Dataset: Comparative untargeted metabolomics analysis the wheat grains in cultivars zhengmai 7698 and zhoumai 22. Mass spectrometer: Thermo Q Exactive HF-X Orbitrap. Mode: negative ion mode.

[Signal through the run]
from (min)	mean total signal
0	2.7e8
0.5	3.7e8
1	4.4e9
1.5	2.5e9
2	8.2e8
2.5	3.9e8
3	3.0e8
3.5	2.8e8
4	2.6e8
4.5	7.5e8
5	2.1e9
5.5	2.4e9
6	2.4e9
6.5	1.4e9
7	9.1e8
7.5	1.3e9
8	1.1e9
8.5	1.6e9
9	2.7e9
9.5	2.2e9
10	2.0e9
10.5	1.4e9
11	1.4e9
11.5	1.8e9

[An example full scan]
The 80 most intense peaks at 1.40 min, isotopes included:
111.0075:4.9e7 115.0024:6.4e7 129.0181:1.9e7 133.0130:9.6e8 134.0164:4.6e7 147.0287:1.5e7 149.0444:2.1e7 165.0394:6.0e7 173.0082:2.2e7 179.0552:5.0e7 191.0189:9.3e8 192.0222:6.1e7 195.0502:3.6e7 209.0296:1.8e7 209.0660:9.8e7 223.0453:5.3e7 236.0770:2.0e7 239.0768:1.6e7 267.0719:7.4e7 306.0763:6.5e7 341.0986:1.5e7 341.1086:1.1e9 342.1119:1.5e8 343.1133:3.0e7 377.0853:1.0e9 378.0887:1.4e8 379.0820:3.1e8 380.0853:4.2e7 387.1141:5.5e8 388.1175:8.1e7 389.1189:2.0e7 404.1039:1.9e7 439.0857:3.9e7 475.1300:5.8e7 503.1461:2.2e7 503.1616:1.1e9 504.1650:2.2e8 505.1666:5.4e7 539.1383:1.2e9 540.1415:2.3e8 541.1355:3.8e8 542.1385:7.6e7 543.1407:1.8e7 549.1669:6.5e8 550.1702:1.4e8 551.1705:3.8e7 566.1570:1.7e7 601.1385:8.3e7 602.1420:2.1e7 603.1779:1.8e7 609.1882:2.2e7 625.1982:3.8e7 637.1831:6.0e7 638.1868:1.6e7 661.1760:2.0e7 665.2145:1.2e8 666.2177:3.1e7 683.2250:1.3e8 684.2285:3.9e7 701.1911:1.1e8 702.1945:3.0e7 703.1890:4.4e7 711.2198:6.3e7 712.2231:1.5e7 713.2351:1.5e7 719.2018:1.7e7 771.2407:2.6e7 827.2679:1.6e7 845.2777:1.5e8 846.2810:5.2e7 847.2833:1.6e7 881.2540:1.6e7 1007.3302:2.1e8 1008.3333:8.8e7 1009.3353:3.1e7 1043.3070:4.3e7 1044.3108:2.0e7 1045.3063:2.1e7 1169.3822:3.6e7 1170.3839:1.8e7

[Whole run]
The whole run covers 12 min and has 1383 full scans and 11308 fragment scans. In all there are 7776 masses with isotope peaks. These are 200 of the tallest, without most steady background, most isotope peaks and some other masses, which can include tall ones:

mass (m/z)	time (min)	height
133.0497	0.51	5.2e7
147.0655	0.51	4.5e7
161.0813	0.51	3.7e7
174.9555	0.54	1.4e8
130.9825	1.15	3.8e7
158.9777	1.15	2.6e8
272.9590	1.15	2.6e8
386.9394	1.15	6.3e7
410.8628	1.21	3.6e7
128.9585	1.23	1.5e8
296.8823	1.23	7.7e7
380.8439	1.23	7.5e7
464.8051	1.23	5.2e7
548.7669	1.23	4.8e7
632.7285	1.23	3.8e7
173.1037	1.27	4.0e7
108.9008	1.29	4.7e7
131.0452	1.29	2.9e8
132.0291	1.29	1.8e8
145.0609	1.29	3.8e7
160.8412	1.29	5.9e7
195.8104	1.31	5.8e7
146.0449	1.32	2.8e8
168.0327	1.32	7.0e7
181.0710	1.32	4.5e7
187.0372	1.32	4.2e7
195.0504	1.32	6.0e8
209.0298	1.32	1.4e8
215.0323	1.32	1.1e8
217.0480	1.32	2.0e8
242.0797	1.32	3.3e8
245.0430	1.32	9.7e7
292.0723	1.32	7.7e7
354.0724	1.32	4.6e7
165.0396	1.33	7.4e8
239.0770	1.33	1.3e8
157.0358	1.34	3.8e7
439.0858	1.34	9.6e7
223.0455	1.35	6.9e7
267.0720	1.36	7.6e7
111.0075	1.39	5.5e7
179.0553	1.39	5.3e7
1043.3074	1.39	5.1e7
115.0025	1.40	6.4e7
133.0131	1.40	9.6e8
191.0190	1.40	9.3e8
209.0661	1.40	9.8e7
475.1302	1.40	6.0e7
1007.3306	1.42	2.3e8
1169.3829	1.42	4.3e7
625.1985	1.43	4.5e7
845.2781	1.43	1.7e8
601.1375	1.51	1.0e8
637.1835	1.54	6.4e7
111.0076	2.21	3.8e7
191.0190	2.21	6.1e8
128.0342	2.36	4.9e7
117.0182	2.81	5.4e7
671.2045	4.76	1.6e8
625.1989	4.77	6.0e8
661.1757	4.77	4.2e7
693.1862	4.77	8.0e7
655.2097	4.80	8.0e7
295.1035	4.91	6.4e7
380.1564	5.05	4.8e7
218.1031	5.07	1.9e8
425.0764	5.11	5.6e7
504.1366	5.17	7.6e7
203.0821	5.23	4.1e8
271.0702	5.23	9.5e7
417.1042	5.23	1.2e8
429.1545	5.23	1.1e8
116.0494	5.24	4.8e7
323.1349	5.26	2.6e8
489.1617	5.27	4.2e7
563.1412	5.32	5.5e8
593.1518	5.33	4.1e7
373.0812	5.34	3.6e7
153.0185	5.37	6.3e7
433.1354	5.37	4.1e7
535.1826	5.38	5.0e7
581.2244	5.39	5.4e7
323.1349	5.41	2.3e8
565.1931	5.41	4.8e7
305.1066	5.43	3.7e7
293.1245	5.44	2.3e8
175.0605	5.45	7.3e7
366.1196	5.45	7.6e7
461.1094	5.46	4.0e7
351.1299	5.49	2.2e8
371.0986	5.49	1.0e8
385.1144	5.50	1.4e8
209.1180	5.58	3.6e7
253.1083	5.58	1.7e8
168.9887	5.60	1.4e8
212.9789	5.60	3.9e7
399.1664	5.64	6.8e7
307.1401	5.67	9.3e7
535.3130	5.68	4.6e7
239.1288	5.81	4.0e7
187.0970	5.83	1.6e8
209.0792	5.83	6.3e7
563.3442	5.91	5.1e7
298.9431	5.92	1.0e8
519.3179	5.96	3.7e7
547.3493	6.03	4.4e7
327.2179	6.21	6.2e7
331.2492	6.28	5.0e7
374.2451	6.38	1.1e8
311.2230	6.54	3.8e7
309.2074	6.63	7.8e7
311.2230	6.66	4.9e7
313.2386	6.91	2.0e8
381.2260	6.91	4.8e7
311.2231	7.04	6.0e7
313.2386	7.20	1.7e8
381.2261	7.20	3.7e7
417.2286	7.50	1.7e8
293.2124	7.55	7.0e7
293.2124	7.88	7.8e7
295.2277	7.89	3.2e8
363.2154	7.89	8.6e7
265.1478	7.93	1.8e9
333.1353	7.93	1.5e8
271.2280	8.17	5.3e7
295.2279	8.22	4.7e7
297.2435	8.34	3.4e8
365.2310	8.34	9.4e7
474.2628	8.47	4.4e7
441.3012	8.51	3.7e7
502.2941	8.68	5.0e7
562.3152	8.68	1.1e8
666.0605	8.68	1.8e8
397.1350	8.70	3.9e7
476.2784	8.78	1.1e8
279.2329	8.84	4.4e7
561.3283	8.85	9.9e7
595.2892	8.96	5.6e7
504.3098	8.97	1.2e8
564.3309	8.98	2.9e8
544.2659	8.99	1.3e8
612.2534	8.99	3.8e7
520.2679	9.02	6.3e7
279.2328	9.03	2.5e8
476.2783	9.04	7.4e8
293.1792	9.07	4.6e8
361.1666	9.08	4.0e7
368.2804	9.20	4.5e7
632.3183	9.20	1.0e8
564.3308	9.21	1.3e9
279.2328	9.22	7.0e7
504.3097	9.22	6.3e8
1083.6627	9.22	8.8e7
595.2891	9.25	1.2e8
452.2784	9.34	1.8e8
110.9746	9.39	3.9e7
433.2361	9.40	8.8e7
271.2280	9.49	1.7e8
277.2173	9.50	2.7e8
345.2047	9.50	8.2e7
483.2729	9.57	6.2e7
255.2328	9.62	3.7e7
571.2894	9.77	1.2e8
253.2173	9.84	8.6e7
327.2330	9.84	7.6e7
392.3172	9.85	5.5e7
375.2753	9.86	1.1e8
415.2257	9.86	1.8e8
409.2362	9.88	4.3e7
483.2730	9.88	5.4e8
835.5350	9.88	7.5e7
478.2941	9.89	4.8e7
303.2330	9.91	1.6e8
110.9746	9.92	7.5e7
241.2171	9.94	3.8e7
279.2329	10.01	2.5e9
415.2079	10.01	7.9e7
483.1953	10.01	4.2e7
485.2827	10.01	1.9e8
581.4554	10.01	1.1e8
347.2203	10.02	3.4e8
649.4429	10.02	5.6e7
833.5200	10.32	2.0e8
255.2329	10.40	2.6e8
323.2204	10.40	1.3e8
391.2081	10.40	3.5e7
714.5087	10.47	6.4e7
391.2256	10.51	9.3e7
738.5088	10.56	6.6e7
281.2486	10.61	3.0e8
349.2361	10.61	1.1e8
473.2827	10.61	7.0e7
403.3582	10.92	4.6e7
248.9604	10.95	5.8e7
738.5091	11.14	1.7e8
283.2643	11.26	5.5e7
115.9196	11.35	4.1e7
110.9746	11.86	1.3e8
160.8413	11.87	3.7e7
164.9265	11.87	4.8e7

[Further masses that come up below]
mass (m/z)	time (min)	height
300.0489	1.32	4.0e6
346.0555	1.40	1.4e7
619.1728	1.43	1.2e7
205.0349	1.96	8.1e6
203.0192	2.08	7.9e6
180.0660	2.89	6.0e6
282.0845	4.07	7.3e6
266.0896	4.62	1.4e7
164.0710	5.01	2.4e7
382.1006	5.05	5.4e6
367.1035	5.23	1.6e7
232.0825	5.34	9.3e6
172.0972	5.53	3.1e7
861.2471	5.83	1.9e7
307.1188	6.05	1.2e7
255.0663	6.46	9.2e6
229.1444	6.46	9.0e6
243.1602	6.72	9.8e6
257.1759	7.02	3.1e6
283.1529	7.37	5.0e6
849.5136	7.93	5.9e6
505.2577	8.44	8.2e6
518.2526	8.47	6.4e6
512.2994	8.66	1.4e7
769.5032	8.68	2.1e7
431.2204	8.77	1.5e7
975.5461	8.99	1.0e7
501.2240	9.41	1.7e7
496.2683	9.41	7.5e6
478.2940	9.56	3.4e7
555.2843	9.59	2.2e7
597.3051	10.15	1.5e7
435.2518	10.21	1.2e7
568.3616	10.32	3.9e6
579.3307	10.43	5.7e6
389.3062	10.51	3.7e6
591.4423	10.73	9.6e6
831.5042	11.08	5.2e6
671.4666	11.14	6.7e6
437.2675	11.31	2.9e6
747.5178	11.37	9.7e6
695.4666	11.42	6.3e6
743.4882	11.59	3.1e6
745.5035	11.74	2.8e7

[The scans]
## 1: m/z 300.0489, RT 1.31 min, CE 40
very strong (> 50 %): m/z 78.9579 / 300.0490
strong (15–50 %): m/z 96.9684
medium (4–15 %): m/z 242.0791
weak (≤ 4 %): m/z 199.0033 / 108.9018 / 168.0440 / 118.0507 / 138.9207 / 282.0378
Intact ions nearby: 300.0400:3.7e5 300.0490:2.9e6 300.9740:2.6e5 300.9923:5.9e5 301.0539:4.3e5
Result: [M-H]- of C8H16NO9P; best candidate, uncertain: N-Acetyl-D-Glucosamine 6-Phosphate, CC(=O)NC1C(O)OC(COP(=O)(O)O)C(O)C1O. (p = 0.60). Class: Organooxygen compounds.
Chance of each structure for C8H16NO9P [M-H]-: N-Acetyl-D-Glucosamine 6-Phosphate, CC(=O)NC1C(O)OC(COP(=O)(O)O)C(O)C1O: 60% | CC(=O)NC(C=O)C(O)C(O)C(O)COP(=O)(O)O: 7% | something else: 33%
Peaks: 78.9579 O3P- | 96.9684 H2O4P- | 300.0490 precursor

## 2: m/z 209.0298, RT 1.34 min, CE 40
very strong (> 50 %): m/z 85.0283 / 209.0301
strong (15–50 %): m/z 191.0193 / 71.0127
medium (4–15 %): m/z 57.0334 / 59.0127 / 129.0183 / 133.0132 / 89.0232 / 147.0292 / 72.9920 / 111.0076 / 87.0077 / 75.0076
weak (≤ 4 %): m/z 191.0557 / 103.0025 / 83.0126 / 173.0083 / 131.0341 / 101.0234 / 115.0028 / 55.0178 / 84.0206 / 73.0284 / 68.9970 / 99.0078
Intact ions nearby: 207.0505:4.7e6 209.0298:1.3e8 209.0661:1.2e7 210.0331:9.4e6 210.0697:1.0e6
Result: [M-H]-, C6H10O8, O=C(O)C(O)C(O)C(O)C(O)C(=O)O, Mucic acid [level 2]. (Organic oxygen compounds / Organooxygen compounds).
Peaks: 55.0178 C3H3O- | 57.0334 C3H5O- | 59.0127 C2H3O2- acetate or sugar cross-ring ion | 68.9970 C3HO2- | 71.0127 C3H3O2- | 72.9920 C2HO3- | 75.0076 C2H3O3- | 83.0126 C4H3O2- | 85.0283 C4H5O2- | 87.0077 C3H3O3- | 89.0232 C3H5O3- | 101.0234 C4H5O3- | 103.0025 C3H3O4- | 115.0028 C4H3O4- loss of C2H6O4 | 129.0183 C5H5O4- loss of CH4O4 | 133.0132 C4H5O5- loss of C2H4O3 | 147.0292 C5H7O5- loss of CH2O3 | 191.0193 C6H7O7- loss of H2O | 209.0301 precursor

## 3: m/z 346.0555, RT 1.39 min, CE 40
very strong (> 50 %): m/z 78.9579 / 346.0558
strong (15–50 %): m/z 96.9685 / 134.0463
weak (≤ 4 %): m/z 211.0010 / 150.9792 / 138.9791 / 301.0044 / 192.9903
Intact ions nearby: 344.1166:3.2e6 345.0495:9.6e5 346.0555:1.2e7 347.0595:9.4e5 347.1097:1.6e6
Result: adenosine 5'-monophosphate, C10H14N5O7P, [M-H]-, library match (level 2). SMILES Nc1ncnc2c1ncn2C1OC(COP(=O)(O)O)C(O)C1O Could also be 3'-AMP (Nc1ncnc2c1ncn2C1OC(CO)C(OP(=O)(O)O)C1O). Class: Nucleosides, nucleotides, and analogues > Purine nucleotides.
Peaks: 78.9579 O3P- | 96.9685 H2O4P- | 134.0463 C5H4N5- | 138.9791 C2H4O5P- | 150.9792 C3H4O5P- | 211.0010 C6H4N4O3P- | 346.0558 precursor

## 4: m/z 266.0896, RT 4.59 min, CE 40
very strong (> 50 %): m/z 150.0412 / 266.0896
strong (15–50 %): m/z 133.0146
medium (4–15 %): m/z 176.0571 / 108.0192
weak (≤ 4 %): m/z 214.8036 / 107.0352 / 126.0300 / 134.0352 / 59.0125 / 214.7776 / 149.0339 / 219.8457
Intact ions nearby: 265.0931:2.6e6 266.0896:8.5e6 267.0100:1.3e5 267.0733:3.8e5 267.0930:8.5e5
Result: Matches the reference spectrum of 2'-Deoxyguanosine. Formula C10H13N5O4, ion [M-H]-, structure n1(C2CC(O)C(CO)O2)cnc2c(O)nc(=N)[nH]c21. Compound class: Nucleosides, nucleotides, and analogues / Purine nucleosides.
Peaks: 108.0192 C4H2N3O- | 126.0300 C4H4N3O2- | 134.0352 C6H4N3O- | 149.0339 C7H5N2O2- | 150.0412 C5H4N5O- | 176.0571 C7H6N5O- loss of C3H6O3 | 266.0896 precursor

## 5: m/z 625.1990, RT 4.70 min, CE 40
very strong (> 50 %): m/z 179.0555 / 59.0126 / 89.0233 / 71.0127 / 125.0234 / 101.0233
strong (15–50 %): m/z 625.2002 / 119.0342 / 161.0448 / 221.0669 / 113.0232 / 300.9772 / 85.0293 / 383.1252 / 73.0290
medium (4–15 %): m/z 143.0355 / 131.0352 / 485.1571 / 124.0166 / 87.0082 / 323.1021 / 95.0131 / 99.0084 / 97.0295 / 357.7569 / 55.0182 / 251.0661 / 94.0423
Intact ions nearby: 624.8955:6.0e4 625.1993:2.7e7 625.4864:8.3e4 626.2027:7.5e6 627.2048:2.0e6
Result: [M-H]- of C25H38O18; a weak lead is COc1ccc(OC2OC(COC3OC(COC4OC(CO)C(O)C(O)C4O)C(O)C(O)C3O)C(O)C(O)C2O)cc1O or something close to it. (p = 0.51).
Peaks: 55.0182 C3H3O- | 59.0126 C2H3O2- | 71.0127 C3H3O2- | 73.0290 C3H5O2- | 85.0293 C4H5O2- | 87.0082 C3H3O3- | 89.0233 C3H5O3- | 95.0131 C5H3O2- | 97.0295 C5H5O2- | 99.0084 C4H3O3- | 101.0233 C4H5O3- | 113.0232 C5H5O3- | 119.0342 C4H7O4- | 125.0234 C6H5O3- | 161.0448 C6H9O5- | 179.0555 C6H11O6- | 625.2002 precursor

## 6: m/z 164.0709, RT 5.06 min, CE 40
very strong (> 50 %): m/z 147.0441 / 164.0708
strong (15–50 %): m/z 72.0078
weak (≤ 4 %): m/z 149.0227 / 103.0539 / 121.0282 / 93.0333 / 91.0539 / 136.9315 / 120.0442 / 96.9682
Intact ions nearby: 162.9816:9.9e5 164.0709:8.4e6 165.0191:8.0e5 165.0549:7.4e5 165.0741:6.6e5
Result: C9H11NO2, seen as [M-H]-; assigned to Phenylalanine, NC(Cc1ccccc1)C(=O)O. (p = 0.97). Class: Carboxylic acids and derivatives.
Chance of each structure for C9H11NO2 [M-H]-: Phenylalanine, NC(Cc1ccccc1)C(=O)O: 97% | something else: 3%
Peaks: 72.0078 C2H2NO2- loss of C7H8 | 147.0441 C9H7O2- loss of NH3 | 164.0708 precursor

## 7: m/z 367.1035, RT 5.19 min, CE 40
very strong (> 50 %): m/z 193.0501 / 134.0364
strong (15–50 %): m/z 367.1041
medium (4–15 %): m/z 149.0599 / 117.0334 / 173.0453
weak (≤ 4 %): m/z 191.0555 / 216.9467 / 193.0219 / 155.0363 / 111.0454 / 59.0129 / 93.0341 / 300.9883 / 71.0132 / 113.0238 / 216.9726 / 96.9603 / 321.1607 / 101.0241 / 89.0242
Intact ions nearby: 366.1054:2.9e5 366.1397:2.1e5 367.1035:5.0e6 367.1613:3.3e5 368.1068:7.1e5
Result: Putatively 3-O-Feruloylquinic acid (C17H20O9, [M-H]-): COc1cc(C=CC(=O)OC2CC(O)(C(=O)O)CC(O)C2O)ccc1O Stereochemistry is not determined. Compound class: Organic oxygen compounds / Organooxygen compounds.
Peaks: 93.0341 C6H5O- | 111.0454 C6H7O2- | 117.0334 C8H5O- | 134.0364 C8H6O2-• | 149.0599 C9H9O2- | 173.0453 C7H9O5- | 191.0555 C7H11O6- quinate | 193.0501 C10H9O4- | 367.1041 precursor

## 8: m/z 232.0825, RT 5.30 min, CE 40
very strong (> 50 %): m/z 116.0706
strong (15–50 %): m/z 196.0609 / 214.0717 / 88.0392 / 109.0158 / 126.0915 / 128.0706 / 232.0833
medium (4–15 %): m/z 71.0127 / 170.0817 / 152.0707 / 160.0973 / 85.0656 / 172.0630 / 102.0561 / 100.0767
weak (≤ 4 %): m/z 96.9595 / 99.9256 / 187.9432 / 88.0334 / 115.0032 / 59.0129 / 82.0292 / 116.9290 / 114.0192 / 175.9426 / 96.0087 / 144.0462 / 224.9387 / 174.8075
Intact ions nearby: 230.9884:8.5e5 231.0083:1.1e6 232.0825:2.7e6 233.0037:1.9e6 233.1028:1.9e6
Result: [M-H]- of C9H15NO6, probably CC(C)C(NC(=O)C(O)CC(=O)O)C(=O)O. (p = 0.74). Class: Carboxylic acids and derivatives.
Chance of each structure for C9H15NO6 [M-H]-: CC(C)C(NC(=O)C(O)CC(=O)O)C(=O)O: 74% | something else: 26%
Peaks: 71.0127 C3H3O2- | 85.0656 C5H9O- | 88.0392 C3H6NO2- | 100.0767 C5H10NO- | 102.0561 C4H8NO2- | 109.0158 C5H3NO2-• | 116.0706 C5H10NO2- | 126.0915 C7H12NO- | 128.0706 C6H10NO2- | 152.0707 C8H10NO2- loss of CH4O4 | 160.0973 C7H14NO3- loss of C2O3 | 170.0817 C8H12NO3- loss of CH2O3 | 196.0609 C9H10NO4- loss of 2 H2O | 214.0717 C9H12NO5- loss of H2O | 232.0833 precursor

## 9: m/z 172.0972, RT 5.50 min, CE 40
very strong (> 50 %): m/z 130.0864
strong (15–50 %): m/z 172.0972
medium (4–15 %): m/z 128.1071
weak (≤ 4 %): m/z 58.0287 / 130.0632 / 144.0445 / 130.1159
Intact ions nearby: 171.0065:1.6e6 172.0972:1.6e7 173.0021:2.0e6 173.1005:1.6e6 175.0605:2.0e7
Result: [M-H]- of C8H15NO3; a weak lead is N-acetyl-l-leucine, CC(=O)NC(CC(C)C)C(=O)O or something close to it. (p = 0.52). Class: Carboxylic acids and derivatives.
Peaks: 128.1071 C7H14NO- loss of CO2 | 130.0864 C6H12NO2- loss of C2H2O | 172.0972 precursor

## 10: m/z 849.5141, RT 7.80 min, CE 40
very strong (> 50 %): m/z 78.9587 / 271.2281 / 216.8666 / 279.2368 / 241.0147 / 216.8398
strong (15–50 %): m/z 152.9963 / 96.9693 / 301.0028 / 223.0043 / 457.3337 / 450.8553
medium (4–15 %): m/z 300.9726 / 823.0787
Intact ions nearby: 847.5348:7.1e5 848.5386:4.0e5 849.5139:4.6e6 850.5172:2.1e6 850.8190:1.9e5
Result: Tentatively the lipid PI 34:2;O (C43H79O14P, [M-H]-).

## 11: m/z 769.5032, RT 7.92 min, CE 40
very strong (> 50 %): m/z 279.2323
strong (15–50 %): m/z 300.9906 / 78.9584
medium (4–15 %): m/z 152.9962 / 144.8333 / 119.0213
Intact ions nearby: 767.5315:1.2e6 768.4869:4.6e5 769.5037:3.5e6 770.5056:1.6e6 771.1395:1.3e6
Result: [M-H]- of PG 18:2_18:2, C42H75O10P (rule-based lipid annotation). Chain lengths come from the fragments; sn-positions and double-bond positions are open.
Peaks: 78.9584 O3P-

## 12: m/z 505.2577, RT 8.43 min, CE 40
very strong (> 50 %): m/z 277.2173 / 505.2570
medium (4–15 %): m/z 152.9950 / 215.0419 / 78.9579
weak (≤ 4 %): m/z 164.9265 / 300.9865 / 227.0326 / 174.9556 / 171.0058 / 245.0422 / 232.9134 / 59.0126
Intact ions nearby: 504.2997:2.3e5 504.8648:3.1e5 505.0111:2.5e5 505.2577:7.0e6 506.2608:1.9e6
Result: LPG 18:3, C24H43O9P, [M-H]-; lysophosphatidylglycerol by its class-specific fragments. Double-bond position and branching are not determined.
Peaks: 78.9579 O3P- | 152.9950 C3H6O5P- | 505.2570 precursor

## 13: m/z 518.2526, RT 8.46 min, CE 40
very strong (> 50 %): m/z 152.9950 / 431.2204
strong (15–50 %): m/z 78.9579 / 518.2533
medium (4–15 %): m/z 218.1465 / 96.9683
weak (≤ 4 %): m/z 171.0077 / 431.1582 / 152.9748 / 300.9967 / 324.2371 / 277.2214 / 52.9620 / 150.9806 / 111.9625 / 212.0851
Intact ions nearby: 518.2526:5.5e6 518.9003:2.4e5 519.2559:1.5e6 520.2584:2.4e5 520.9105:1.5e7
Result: [M-H]- of LPS 18:3, C24H42NO9P. (p = 0.93).
Peaks: 78.9579 O3P- | 96.9683 H2O4P- | 152.9950 C3H6O5P- | 518.2533 precursor

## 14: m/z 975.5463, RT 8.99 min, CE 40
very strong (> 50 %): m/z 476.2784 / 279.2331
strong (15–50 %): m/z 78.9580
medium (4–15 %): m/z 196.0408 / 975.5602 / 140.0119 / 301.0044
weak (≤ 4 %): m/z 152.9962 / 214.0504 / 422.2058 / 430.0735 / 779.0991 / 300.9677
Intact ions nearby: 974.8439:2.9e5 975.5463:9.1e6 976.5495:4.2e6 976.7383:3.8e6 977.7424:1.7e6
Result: Tentatively the lipid PI 36:2 (C45H83O13P, [M+CF3COO]-). This ion alone may not settle the call. (p = 0.55).
Peaks: 78.9580 O3P- | 279.2331 C15H32FO3-

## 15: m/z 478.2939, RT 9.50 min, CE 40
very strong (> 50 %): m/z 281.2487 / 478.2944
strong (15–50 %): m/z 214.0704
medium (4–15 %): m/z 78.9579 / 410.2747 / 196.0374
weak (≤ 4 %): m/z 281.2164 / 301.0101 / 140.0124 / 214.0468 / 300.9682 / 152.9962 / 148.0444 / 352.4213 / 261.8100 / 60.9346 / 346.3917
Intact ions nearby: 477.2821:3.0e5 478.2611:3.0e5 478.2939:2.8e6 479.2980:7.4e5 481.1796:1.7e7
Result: Fragments are those of a lysophosphatidylethanolamine. Mass fits LPE 18:1, C23H46NO7P, as [M-H]-.
Peaks: 78.9579 O3P- | 196.0374 C5H11NO5P- | 478.2944 precursor

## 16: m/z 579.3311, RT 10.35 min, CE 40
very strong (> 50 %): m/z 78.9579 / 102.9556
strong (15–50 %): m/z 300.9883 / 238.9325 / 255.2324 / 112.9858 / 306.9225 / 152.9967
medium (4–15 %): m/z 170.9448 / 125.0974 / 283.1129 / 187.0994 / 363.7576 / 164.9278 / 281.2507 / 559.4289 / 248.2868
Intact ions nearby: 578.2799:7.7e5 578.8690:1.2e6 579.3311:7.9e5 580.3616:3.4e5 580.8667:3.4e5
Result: Tentatively the lipid PA 25:1;O2 (C28H53O10P, [M-H]-). The spectrum may be mixed.

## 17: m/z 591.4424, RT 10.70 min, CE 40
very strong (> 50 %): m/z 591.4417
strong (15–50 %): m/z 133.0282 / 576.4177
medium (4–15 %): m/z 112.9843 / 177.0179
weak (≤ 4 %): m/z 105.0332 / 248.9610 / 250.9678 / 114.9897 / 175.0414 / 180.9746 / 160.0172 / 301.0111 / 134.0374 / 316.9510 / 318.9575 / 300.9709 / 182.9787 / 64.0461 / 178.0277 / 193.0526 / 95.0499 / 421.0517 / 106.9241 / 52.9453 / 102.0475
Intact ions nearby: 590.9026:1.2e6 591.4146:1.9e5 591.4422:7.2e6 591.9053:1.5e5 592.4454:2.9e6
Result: [M-H]- of C39H60O4; a weak lead is Sitostanyl ferulate, CCC(CCC(C)C1CCC2C3CCC4CC(OC(=O)C=Cc5ccc(O)c(OC)c5)CCC4(C)C3CCC12C)C(C)C or something close to it. (p = 0.51).
Chance of each structure for C39H60O4 [M-H]-: Sitostanyl ferulate, CCC(CCC(C)C1CCC2C3CCC4CC(OC(=O)C=Cc5ccc(O)c(OC)c5)CCC4(C)C3CCC12C)C(C)C: 12% | something else: 88%
Peaks: 105.0332 C7H5O- | 133.0282 C8H5O2- | 177.0179 C9H5O4- | 591.4417 precursor

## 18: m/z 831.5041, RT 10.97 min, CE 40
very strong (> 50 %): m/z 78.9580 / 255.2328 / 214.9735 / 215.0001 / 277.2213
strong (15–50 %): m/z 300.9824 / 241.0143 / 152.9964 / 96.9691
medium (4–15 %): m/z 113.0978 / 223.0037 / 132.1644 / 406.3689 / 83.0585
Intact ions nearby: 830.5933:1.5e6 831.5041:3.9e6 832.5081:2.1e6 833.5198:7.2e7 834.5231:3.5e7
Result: [M-H]- of PI 34:3, C43H77O13P.

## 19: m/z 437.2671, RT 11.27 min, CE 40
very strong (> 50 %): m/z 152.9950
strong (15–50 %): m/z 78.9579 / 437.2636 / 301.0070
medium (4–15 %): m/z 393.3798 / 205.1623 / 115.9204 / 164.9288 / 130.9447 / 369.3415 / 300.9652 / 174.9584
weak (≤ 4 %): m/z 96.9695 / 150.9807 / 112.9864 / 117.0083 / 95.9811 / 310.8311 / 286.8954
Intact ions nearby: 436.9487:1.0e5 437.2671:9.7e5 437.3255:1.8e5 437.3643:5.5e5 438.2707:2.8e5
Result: Tentatively the lipid LPA 18:0 (C21H43O7P, [M-H]-). This scan alone may not settle the call. (p = 0.61).
Peaks: 78.9579 O3P- | 152.9950 C3H6O5P- | 437.2636 precursor

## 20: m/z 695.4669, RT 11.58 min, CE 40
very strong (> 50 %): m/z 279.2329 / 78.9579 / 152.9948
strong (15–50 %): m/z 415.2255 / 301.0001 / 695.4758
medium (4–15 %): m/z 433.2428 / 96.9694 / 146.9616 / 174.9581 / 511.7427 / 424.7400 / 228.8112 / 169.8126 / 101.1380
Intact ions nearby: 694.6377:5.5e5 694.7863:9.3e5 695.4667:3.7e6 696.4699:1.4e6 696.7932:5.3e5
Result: Lipid: PA 18:2_18:2 (C39H69O8P, [M-H]-).
Peaks: 78.9579 O3P- | 96.9694 H2O4P- | 152.9948 C3H6O5P-

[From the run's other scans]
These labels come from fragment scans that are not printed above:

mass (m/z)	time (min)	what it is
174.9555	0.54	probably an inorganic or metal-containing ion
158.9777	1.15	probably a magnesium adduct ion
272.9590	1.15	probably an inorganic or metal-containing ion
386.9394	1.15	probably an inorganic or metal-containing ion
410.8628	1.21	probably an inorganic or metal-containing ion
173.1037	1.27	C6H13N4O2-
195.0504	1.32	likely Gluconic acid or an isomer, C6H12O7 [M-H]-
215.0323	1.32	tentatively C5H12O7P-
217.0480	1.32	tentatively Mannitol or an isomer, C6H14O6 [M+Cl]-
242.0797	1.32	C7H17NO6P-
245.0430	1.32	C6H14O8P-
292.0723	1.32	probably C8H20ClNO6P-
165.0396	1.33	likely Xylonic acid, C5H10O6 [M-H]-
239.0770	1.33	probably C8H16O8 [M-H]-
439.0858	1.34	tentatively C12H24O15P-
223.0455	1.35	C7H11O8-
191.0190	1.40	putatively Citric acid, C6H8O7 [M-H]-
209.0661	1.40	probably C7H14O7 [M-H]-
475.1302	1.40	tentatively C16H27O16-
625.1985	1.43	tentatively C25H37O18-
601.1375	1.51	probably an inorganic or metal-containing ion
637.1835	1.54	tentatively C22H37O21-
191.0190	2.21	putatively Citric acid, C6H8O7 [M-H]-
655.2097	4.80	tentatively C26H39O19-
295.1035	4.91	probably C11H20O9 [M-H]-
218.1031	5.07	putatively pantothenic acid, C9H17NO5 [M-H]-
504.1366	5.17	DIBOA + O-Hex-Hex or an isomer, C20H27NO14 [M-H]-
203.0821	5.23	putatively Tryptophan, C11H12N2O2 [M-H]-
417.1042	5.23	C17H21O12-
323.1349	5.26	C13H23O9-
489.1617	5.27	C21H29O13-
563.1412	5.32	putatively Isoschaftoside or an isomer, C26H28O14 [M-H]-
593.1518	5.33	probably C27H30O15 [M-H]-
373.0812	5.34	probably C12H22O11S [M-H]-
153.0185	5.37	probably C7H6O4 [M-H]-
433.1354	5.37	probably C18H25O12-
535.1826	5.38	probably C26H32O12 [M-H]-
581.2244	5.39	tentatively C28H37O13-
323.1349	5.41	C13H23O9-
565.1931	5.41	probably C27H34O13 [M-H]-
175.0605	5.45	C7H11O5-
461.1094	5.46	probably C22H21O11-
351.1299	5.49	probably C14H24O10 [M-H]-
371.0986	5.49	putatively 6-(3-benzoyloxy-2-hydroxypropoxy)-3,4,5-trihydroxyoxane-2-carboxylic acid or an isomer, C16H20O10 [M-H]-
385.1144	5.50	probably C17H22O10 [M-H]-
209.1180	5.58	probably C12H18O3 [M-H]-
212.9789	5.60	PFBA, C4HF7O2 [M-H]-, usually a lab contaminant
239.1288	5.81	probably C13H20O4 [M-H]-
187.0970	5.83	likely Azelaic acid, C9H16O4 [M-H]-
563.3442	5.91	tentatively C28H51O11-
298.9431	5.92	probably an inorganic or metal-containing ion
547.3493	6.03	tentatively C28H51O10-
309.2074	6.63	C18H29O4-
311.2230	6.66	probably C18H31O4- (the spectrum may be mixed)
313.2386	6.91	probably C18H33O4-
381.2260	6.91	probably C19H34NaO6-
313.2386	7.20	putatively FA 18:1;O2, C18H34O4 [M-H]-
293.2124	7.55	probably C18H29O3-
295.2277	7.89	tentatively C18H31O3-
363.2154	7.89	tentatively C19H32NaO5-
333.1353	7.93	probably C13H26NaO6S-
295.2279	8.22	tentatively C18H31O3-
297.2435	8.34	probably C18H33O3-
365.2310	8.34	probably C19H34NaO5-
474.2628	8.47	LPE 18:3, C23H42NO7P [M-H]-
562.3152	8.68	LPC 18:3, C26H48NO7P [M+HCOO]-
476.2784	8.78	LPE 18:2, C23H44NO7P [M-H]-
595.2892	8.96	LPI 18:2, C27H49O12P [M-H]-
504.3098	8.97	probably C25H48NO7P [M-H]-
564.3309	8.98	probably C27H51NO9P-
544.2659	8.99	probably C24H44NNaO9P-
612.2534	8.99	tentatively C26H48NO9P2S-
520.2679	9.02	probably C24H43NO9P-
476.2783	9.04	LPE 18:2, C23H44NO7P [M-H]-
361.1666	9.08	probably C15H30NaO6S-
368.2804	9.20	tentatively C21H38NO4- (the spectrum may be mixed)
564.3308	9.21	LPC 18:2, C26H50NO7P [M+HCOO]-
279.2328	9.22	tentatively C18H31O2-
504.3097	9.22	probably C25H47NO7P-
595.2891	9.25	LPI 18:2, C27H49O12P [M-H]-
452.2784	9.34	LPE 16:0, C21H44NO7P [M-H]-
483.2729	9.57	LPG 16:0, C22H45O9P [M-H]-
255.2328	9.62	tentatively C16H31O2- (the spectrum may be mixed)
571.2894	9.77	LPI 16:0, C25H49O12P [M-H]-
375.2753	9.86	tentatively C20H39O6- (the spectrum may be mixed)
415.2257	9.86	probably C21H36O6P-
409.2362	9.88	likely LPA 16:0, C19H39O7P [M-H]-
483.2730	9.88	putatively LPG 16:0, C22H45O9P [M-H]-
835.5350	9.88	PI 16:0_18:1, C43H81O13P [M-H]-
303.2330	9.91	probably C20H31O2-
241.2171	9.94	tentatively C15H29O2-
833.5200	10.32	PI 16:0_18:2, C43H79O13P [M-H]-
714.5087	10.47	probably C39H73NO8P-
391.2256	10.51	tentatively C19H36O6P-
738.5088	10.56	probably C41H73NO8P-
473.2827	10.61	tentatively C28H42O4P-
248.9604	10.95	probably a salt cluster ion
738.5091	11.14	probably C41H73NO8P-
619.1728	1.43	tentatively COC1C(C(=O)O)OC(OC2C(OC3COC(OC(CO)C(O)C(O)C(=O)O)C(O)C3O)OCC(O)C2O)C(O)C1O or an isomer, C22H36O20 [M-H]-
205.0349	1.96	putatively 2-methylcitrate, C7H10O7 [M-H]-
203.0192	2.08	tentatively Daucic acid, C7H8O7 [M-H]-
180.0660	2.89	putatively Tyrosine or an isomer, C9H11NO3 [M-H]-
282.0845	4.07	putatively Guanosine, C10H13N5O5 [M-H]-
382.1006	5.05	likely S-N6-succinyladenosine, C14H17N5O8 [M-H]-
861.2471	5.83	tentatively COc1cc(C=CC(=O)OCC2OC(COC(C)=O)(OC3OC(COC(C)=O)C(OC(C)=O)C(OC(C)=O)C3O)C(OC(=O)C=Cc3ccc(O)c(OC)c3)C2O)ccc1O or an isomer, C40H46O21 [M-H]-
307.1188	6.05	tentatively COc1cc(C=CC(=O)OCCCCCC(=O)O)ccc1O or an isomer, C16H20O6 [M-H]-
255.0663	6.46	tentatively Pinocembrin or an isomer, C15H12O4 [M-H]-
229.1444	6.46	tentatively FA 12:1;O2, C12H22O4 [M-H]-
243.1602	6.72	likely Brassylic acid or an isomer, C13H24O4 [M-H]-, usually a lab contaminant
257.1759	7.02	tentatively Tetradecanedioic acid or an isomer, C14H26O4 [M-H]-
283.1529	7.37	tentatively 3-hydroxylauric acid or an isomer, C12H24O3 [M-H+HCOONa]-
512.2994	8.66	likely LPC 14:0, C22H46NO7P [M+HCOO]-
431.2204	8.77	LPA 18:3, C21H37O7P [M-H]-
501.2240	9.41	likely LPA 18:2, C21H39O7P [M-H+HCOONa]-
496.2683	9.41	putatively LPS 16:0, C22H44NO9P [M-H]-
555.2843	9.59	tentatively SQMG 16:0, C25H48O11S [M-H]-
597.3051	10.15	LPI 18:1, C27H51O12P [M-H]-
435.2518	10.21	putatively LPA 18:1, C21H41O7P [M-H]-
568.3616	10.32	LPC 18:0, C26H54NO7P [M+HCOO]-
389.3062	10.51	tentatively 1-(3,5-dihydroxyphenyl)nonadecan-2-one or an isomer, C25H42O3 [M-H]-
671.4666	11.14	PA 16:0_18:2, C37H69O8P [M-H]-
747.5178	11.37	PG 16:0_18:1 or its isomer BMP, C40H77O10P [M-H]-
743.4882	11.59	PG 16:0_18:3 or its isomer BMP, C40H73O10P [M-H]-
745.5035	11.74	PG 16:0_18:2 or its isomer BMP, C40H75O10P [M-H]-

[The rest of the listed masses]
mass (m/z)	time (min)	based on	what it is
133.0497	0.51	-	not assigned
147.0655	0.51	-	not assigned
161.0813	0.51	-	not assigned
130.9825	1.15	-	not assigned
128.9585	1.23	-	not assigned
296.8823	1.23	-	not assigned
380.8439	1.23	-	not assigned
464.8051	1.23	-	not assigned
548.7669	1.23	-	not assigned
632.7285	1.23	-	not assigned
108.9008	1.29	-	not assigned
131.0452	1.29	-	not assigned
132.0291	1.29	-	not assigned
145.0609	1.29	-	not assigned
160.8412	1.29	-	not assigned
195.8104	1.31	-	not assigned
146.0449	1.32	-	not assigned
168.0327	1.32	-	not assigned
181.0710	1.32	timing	probably [M-H]- of the molecule that gives 217.0480 (tentatively Mannitol or an isomer)
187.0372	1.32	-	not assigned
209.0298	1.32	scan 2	putatively Mucic acid, C6H10O8 [M-H]-
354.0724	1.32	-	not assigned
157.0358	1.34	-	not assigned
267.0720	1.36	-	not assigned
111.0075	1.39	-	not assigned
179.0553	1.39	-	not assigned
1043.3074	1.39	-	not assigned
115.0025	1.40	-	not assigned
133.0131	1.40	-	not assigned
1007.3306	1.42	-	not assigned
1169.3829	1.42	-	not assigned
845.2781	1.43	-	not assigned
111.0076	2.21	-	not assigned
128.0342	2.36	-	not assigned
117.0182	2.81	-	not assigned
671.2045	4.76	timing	probably [M+HCOO]- of the molecule that gives 625.1989 (C25H38O18)
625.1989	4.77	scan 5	tentatively COc1ccc(OC2OC(COC3OC(COC4OC(CO)C(O)C(O)C4O)C(O)C(O)C3O)C(O)C(O)C2O)cc1O or an isomer, C25H38O18 [M-H]-
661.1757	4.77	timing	probably [M+Cl]- of the molecule that gives 625.1989 (C25H38O18)
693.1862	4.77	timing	probably [M-H+HCOONa]- of the molecule that gives 625.1989 (C25H38O18)
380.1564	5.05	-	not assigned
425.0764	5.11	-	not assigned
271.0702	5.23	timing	probably [M-H+HCOONa]- of the molecule that gives 203.0821 (putatively Tryptophan)
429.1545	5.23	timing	probably [2M+Na-2H]- of the molecule that gives 203.0821 (putatively Tryptophan)
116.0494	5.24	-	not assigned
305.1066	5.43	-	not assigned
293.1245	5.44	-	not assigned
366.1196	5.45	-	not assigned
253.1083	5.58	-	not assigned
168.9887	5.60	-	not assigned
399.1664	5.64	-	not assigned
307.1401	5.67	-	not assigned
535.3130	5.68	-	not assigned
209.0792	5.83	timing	probably [M+Na-2H]- of the molecule that gives 187.0970 (likely Azelaic acid)
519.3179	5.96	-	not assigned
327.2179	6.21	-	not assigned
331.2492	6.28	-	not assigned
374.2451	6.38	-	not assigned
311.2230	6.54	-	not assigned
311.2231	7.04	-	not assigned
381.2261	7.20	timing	probably [M-H+HCOONa]- of the molecule that gives 313.2386 (putatively FA 18:1;O2)
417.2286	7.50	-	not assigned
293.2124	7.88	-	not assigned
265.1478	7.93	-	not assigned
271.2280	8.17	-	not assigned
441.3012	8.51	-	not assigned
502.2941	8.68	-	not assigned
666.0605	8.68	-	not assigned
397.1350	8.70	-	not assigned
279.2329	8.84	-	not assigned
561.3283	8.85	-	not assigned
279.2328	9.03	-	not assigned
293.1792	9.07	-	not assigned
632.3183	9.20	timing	probably [M+HCOO+HCOONa]- of the molecule that gives 564.3308 (LPC 18:2)
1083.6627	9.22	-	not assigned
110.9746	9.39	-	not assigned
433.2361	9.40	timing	probably [M-H]- of the molecule that gives 501.2240 (likely LPA 18:2)
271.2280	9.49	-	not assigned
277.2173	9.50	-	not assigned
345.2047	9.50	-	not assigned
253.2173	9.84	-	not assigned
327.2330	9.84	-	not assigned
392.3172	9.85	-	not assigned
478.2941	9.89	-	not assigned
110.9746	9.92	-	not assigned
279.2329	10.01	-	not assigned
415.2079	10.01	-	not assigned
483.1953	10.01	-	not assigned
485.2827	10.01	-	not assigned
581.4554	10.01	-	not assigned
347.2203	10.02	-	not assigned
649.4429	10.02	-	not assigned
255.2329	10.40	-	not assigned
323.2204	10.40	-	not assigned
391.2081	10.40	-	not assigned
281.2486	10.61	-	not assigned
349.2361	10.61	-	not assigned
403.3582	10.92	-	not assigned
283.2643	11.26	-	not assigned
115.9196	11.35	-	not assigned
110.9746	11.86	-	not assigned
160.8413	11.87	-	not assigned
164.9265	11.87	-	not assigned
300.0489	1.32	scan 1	tentatively N-Acetyl-D-Glucosamine 6-Phosphate, C8H16NO9P [M-H]-
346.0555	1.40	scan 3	putatively adenosine 5'-monophosphate or an isomer, C10H14N5O7P [M-H]-
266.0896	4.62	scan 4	putatively 2'-Deoxyguanosine, C10H13N5O4 [M-H]-
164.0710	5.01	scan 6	Phenylalanine, C9H11NO2 [M-H]-
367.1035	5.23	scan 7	putatively 3-O-Feruloylquinic acid, C17H20O9 [M-H]-
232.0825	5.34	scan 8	likely CC(C)C(NC(=O)C(O)CC(=O)O)C(=O)O, C9H15NO6 [M-H]-
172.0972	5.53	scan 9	tentatively N-acetyl-l-leucine or an isomer, C8H15NO3 [M-H]-
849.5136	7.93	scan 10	tentatively PI 34:2;O, C43H79O14P [M-H]-
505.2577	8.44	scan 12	LPG 18:3, C24H43O9P [M-H]-
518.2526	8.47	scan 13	LPS 18:3, C24H42NO9P [M-H]-
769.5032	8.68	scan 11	PG 18:2_18:2 or its isomer BMP, C42H75O10P [M-H]-
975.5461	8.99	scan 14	tentatively PI 36:2, C45H83O13P [M+CF3COO]-
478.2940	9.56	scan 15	LPE 18:1, C23H46NO7P [M-H]-
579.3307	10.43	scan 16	tentatively PA 25:1;O2, C28H53O10P [M-H]- (the spectrum may be mixed)
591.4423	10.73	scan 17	tentatively Sitostanyl ferulate or an isomer, C39H60O4 [M-H]-
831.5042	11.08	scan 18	likely PI 34:3, C43H77O13P [M-H]-
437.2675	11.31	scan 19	tentatively LPA 18:0, C21H43O7P [M-H]-
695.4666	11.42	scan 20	PA 18:2_18:2, C39H69O8P [M-H]-

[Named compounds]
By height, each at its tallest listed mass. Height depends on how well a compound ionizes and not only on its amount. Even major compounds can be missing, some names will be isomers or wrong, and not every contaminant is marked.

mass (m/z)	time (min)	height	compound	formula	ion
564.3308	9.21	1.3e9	LPC 18:2	C26H50NO7P	[M+HCOO]-
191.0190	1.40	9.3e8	putatively Citric acid	C6H8O7	[M-H]-
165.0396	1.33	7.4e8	likely Xylonic acid	C5H10O6	[M-H]-
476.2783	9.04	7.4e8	LPE 18:2	C23H44NO7P	[M-H]-
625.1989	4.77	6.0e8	tentatively COc1ccc(OC2OC(COC3OC(COC4OC(CO)C(O)C(O)C4O)C(O)C(O)C3O)C(O)C(O)C2O)cc1O or an isomer	C25H38O18	[M-H]-
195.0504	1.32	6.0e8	likely Gluconic acid or an isomer	C6H12O7	[M-H]-
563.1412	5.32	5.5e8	putatively Isoschaftoside or an isomer	C26H28O14	[M-H]-
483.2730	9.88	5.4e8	putatively LPG 16:0	C22H45O9P	[M-H]-
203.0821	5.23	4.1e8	putatively Tryptophan	C11H12N2O2	[M-H]-
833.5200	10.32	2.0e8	PI 16:0_18:2	C43H79O13P	[M-H]-
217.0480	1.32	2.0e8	tentatively Mannitol or an isomer	C6H14O6	[M+Cl]-
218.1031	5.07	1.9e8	putatively pantothenic acid	C9H17NO5	[M-H]-
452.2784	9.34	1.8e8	LPE 16:0	C21H44NO7P	[M-H]-
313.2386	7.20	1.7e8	putatively FA 18:1;O2	C18H34O4	[M-H]-
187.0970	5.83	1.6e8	likely Azelaic acid	C9H16O4	[M-H]-
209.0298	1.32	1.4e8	putatively Mucic acid	C6H10O8	[M-H]-
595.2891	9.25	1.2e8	LPI 18:2	C27H49O12P	[M-H]-
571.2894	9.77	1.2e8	LPI 16:0	C25H49O12P	[M-H]-
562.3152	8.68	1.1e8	LPC 18:3	C26H48NO7P	[M+HCOO]-
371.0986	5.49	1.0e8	putatively 6-(3-benzoyloxy-2-hydroxypropoxy)-3,4,5-trihydroxyoxane-2-carboxylic acid or an isomer	C16H20O10	[M-H]-
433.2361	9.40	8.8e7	likely LPA 18:2	C21H39O7P	probably [M-H]-
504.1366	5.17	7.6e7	DIBOA + O-Hex-Hex or an isomer	C20H27NO14	[M-H]-
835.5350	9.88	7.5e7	PI 16:0_18:1	C43H81O13P	[M-H]-
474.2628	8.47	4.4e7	LPE 18:3	C23H42NO7P	[M-H]-
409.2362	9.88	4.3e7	likely LPA 16:0	C19H39O7P	[M-H]-
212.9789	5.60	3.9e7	PFBA, usually a lab contaminant	C4HF7O2	[M-H]-
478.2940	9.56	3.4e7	LPE 18:1	C23H46NO7P	[M-H]-
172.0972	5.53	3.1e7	tentatively N-acetyl-l-leucine or an isomer	C8H15NO3	[M-H]-
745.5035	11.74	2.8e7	PG 16:0_18:2 or its isomer BMP	C40H75O10P	[M-H]-
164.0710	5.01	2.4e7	Phenylalanine	C9H11NO2	[M-H]-
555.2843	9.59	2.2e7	tentatively SQMG 16:0	C25H48O11S	[M-H]-
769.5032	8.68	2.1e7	PG 18:2_18:2 or its isomer BMP	C42H75O10P	[M-H]-
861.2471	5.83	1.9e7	tentatively COc1cc(C=CC(=O)OCC2OC(COC(C)=O)(OC3OC(COC(C)=O)C(OC(C)=O)C(OC(C)=O)C3O)C(OC(=O)C=Cc3ccc(O)c(OC)c3)C2O)ccc1O or an isomer	C40H46O21	[M-H]-
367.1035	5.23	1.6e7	putatively 3-O-Feruloylquinic acid	C17H20O9	[M-H]-
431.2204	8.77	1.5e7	LPA 18:3	C21H37O7P	[M-H]-
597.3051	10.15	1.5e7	LPI 18:1	C27H51O12P	[M-H]-
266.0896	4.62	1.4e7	putatively 2'-Deoxyguanosine	C10H13N5O4	[M-H]-
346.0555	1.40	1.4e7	putatively adenosine 5'-monophosphate or an isomer	C10H14N5O7P	[M-H]-
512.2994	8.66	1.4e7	likely LPC 14:0	C22H46NO7P	[M+HCOO]-
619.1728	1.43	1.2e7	tentatively COC1C(C(=O)O)OC(OC2C(OC3COC(OC(CO)C(O)C(O)C(=O)O)C(O)C3O)OCC(O)C2O)C(O)C1O or an isomer	C22H36O20	[M-H]-
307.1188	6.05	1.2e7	tentatively COc1cc(C=CC(=O)OCCCCCC(=O)O)ccc1O or an isomer	C16H20O6	[M-H]-
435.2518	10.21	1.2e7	putatively LPA 18:1	C21H41O7P	[M-H]-
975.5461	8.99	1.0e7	tentatively PI 36:2	C45H83O13P	[M+CF3COO]-
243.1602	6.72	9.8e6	likely Brassylic acid or an isomer, usually a lab contaminant	C13H24O4	[M-H]-
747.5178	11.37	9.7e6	PG 16:0_18:1 or its isomer BMP	C40H77O10P	[M-H]-
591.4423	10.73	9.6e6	tentatively Sitostanyl ferulate or an isomer	C39H60O4	[M-H]-
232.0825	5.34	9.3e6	likely CC(C)C(NC(=O)C(O)CC(=O)O)C(=O)O	C9H15NO6	[M-H]-
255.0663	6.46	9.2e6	tentatively Pinocembrin or an isomer	C15H12O4	[M-H]-
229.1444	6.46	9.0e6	tentatively FA 12:1;O2	C12H22O4	[M-H]-
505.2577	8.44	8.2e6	LPG 18:3	C24H43O9P	[M-H]-
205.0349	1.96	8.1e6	putatively 2-methylcitrate	C7H10O7	[M-H]-
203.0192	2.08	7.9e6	tentatively Daucic acid	C7H8O7	[M-H]-
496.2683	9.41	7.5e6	putatively LPS 16:0	C22H44NO9P	[M-H]-
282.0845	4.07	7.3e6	putatively Guanosine	C10H13N5O5	[M-H]-
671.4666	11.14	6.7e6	PA 16:0_18:2	C37H69O8P	[M-H]-
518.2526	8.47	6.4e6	LPS 18:3	C24H42NO9P	[M-H]-
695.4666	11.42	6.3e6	PA 18:2_18:2	C39H69O8P	[M-H]-
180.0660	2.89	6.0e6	putatively Tyrosine or an isomer	C9H11NO3	[M-H]-
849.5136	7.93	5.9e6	tentatively PI 34:2;O	C43H79O14P	[M-H]-
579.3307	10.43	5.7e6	tentatively PA 25:1;O2 (the spectrum may be mixed)	C28H53O10P	[M-H]-
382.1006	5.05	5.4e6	likely S-N6-succinyladenosine	C14H17N5O8	[M-H]-
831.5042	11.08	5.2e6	likely PI 34:3	C43H77O13P	[M-H]-
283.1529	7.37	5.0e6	tentatively 3-hydroxylauric acid or an isomer	C12H24O3	[M-H+HCOONa]-
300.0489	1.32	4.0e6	tentatively N-Acetyl-D-Glucosamine 6-Phosphate	C8H16NO9P	[M-H]-
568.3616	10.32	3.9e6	LPC 18:0	C26H54NO7P	[M+HCOO]-
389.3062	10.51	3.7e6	tentatively 1-(3,5-dihydroxyphenyl)nonadecan-2-one or an isomer	C25H42O3	[M-H]-
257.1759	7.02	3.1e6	tentatively Tetradecanedioic acid or an isomer	C14H26O4	[M-H]-
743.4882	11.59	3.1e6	PG 16:0_18:3 or its isomer BMP	C40H73O10P	[M-H]-
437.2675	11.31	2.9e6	tentatively LPA 18:0	C21H43O7P	[M-H]-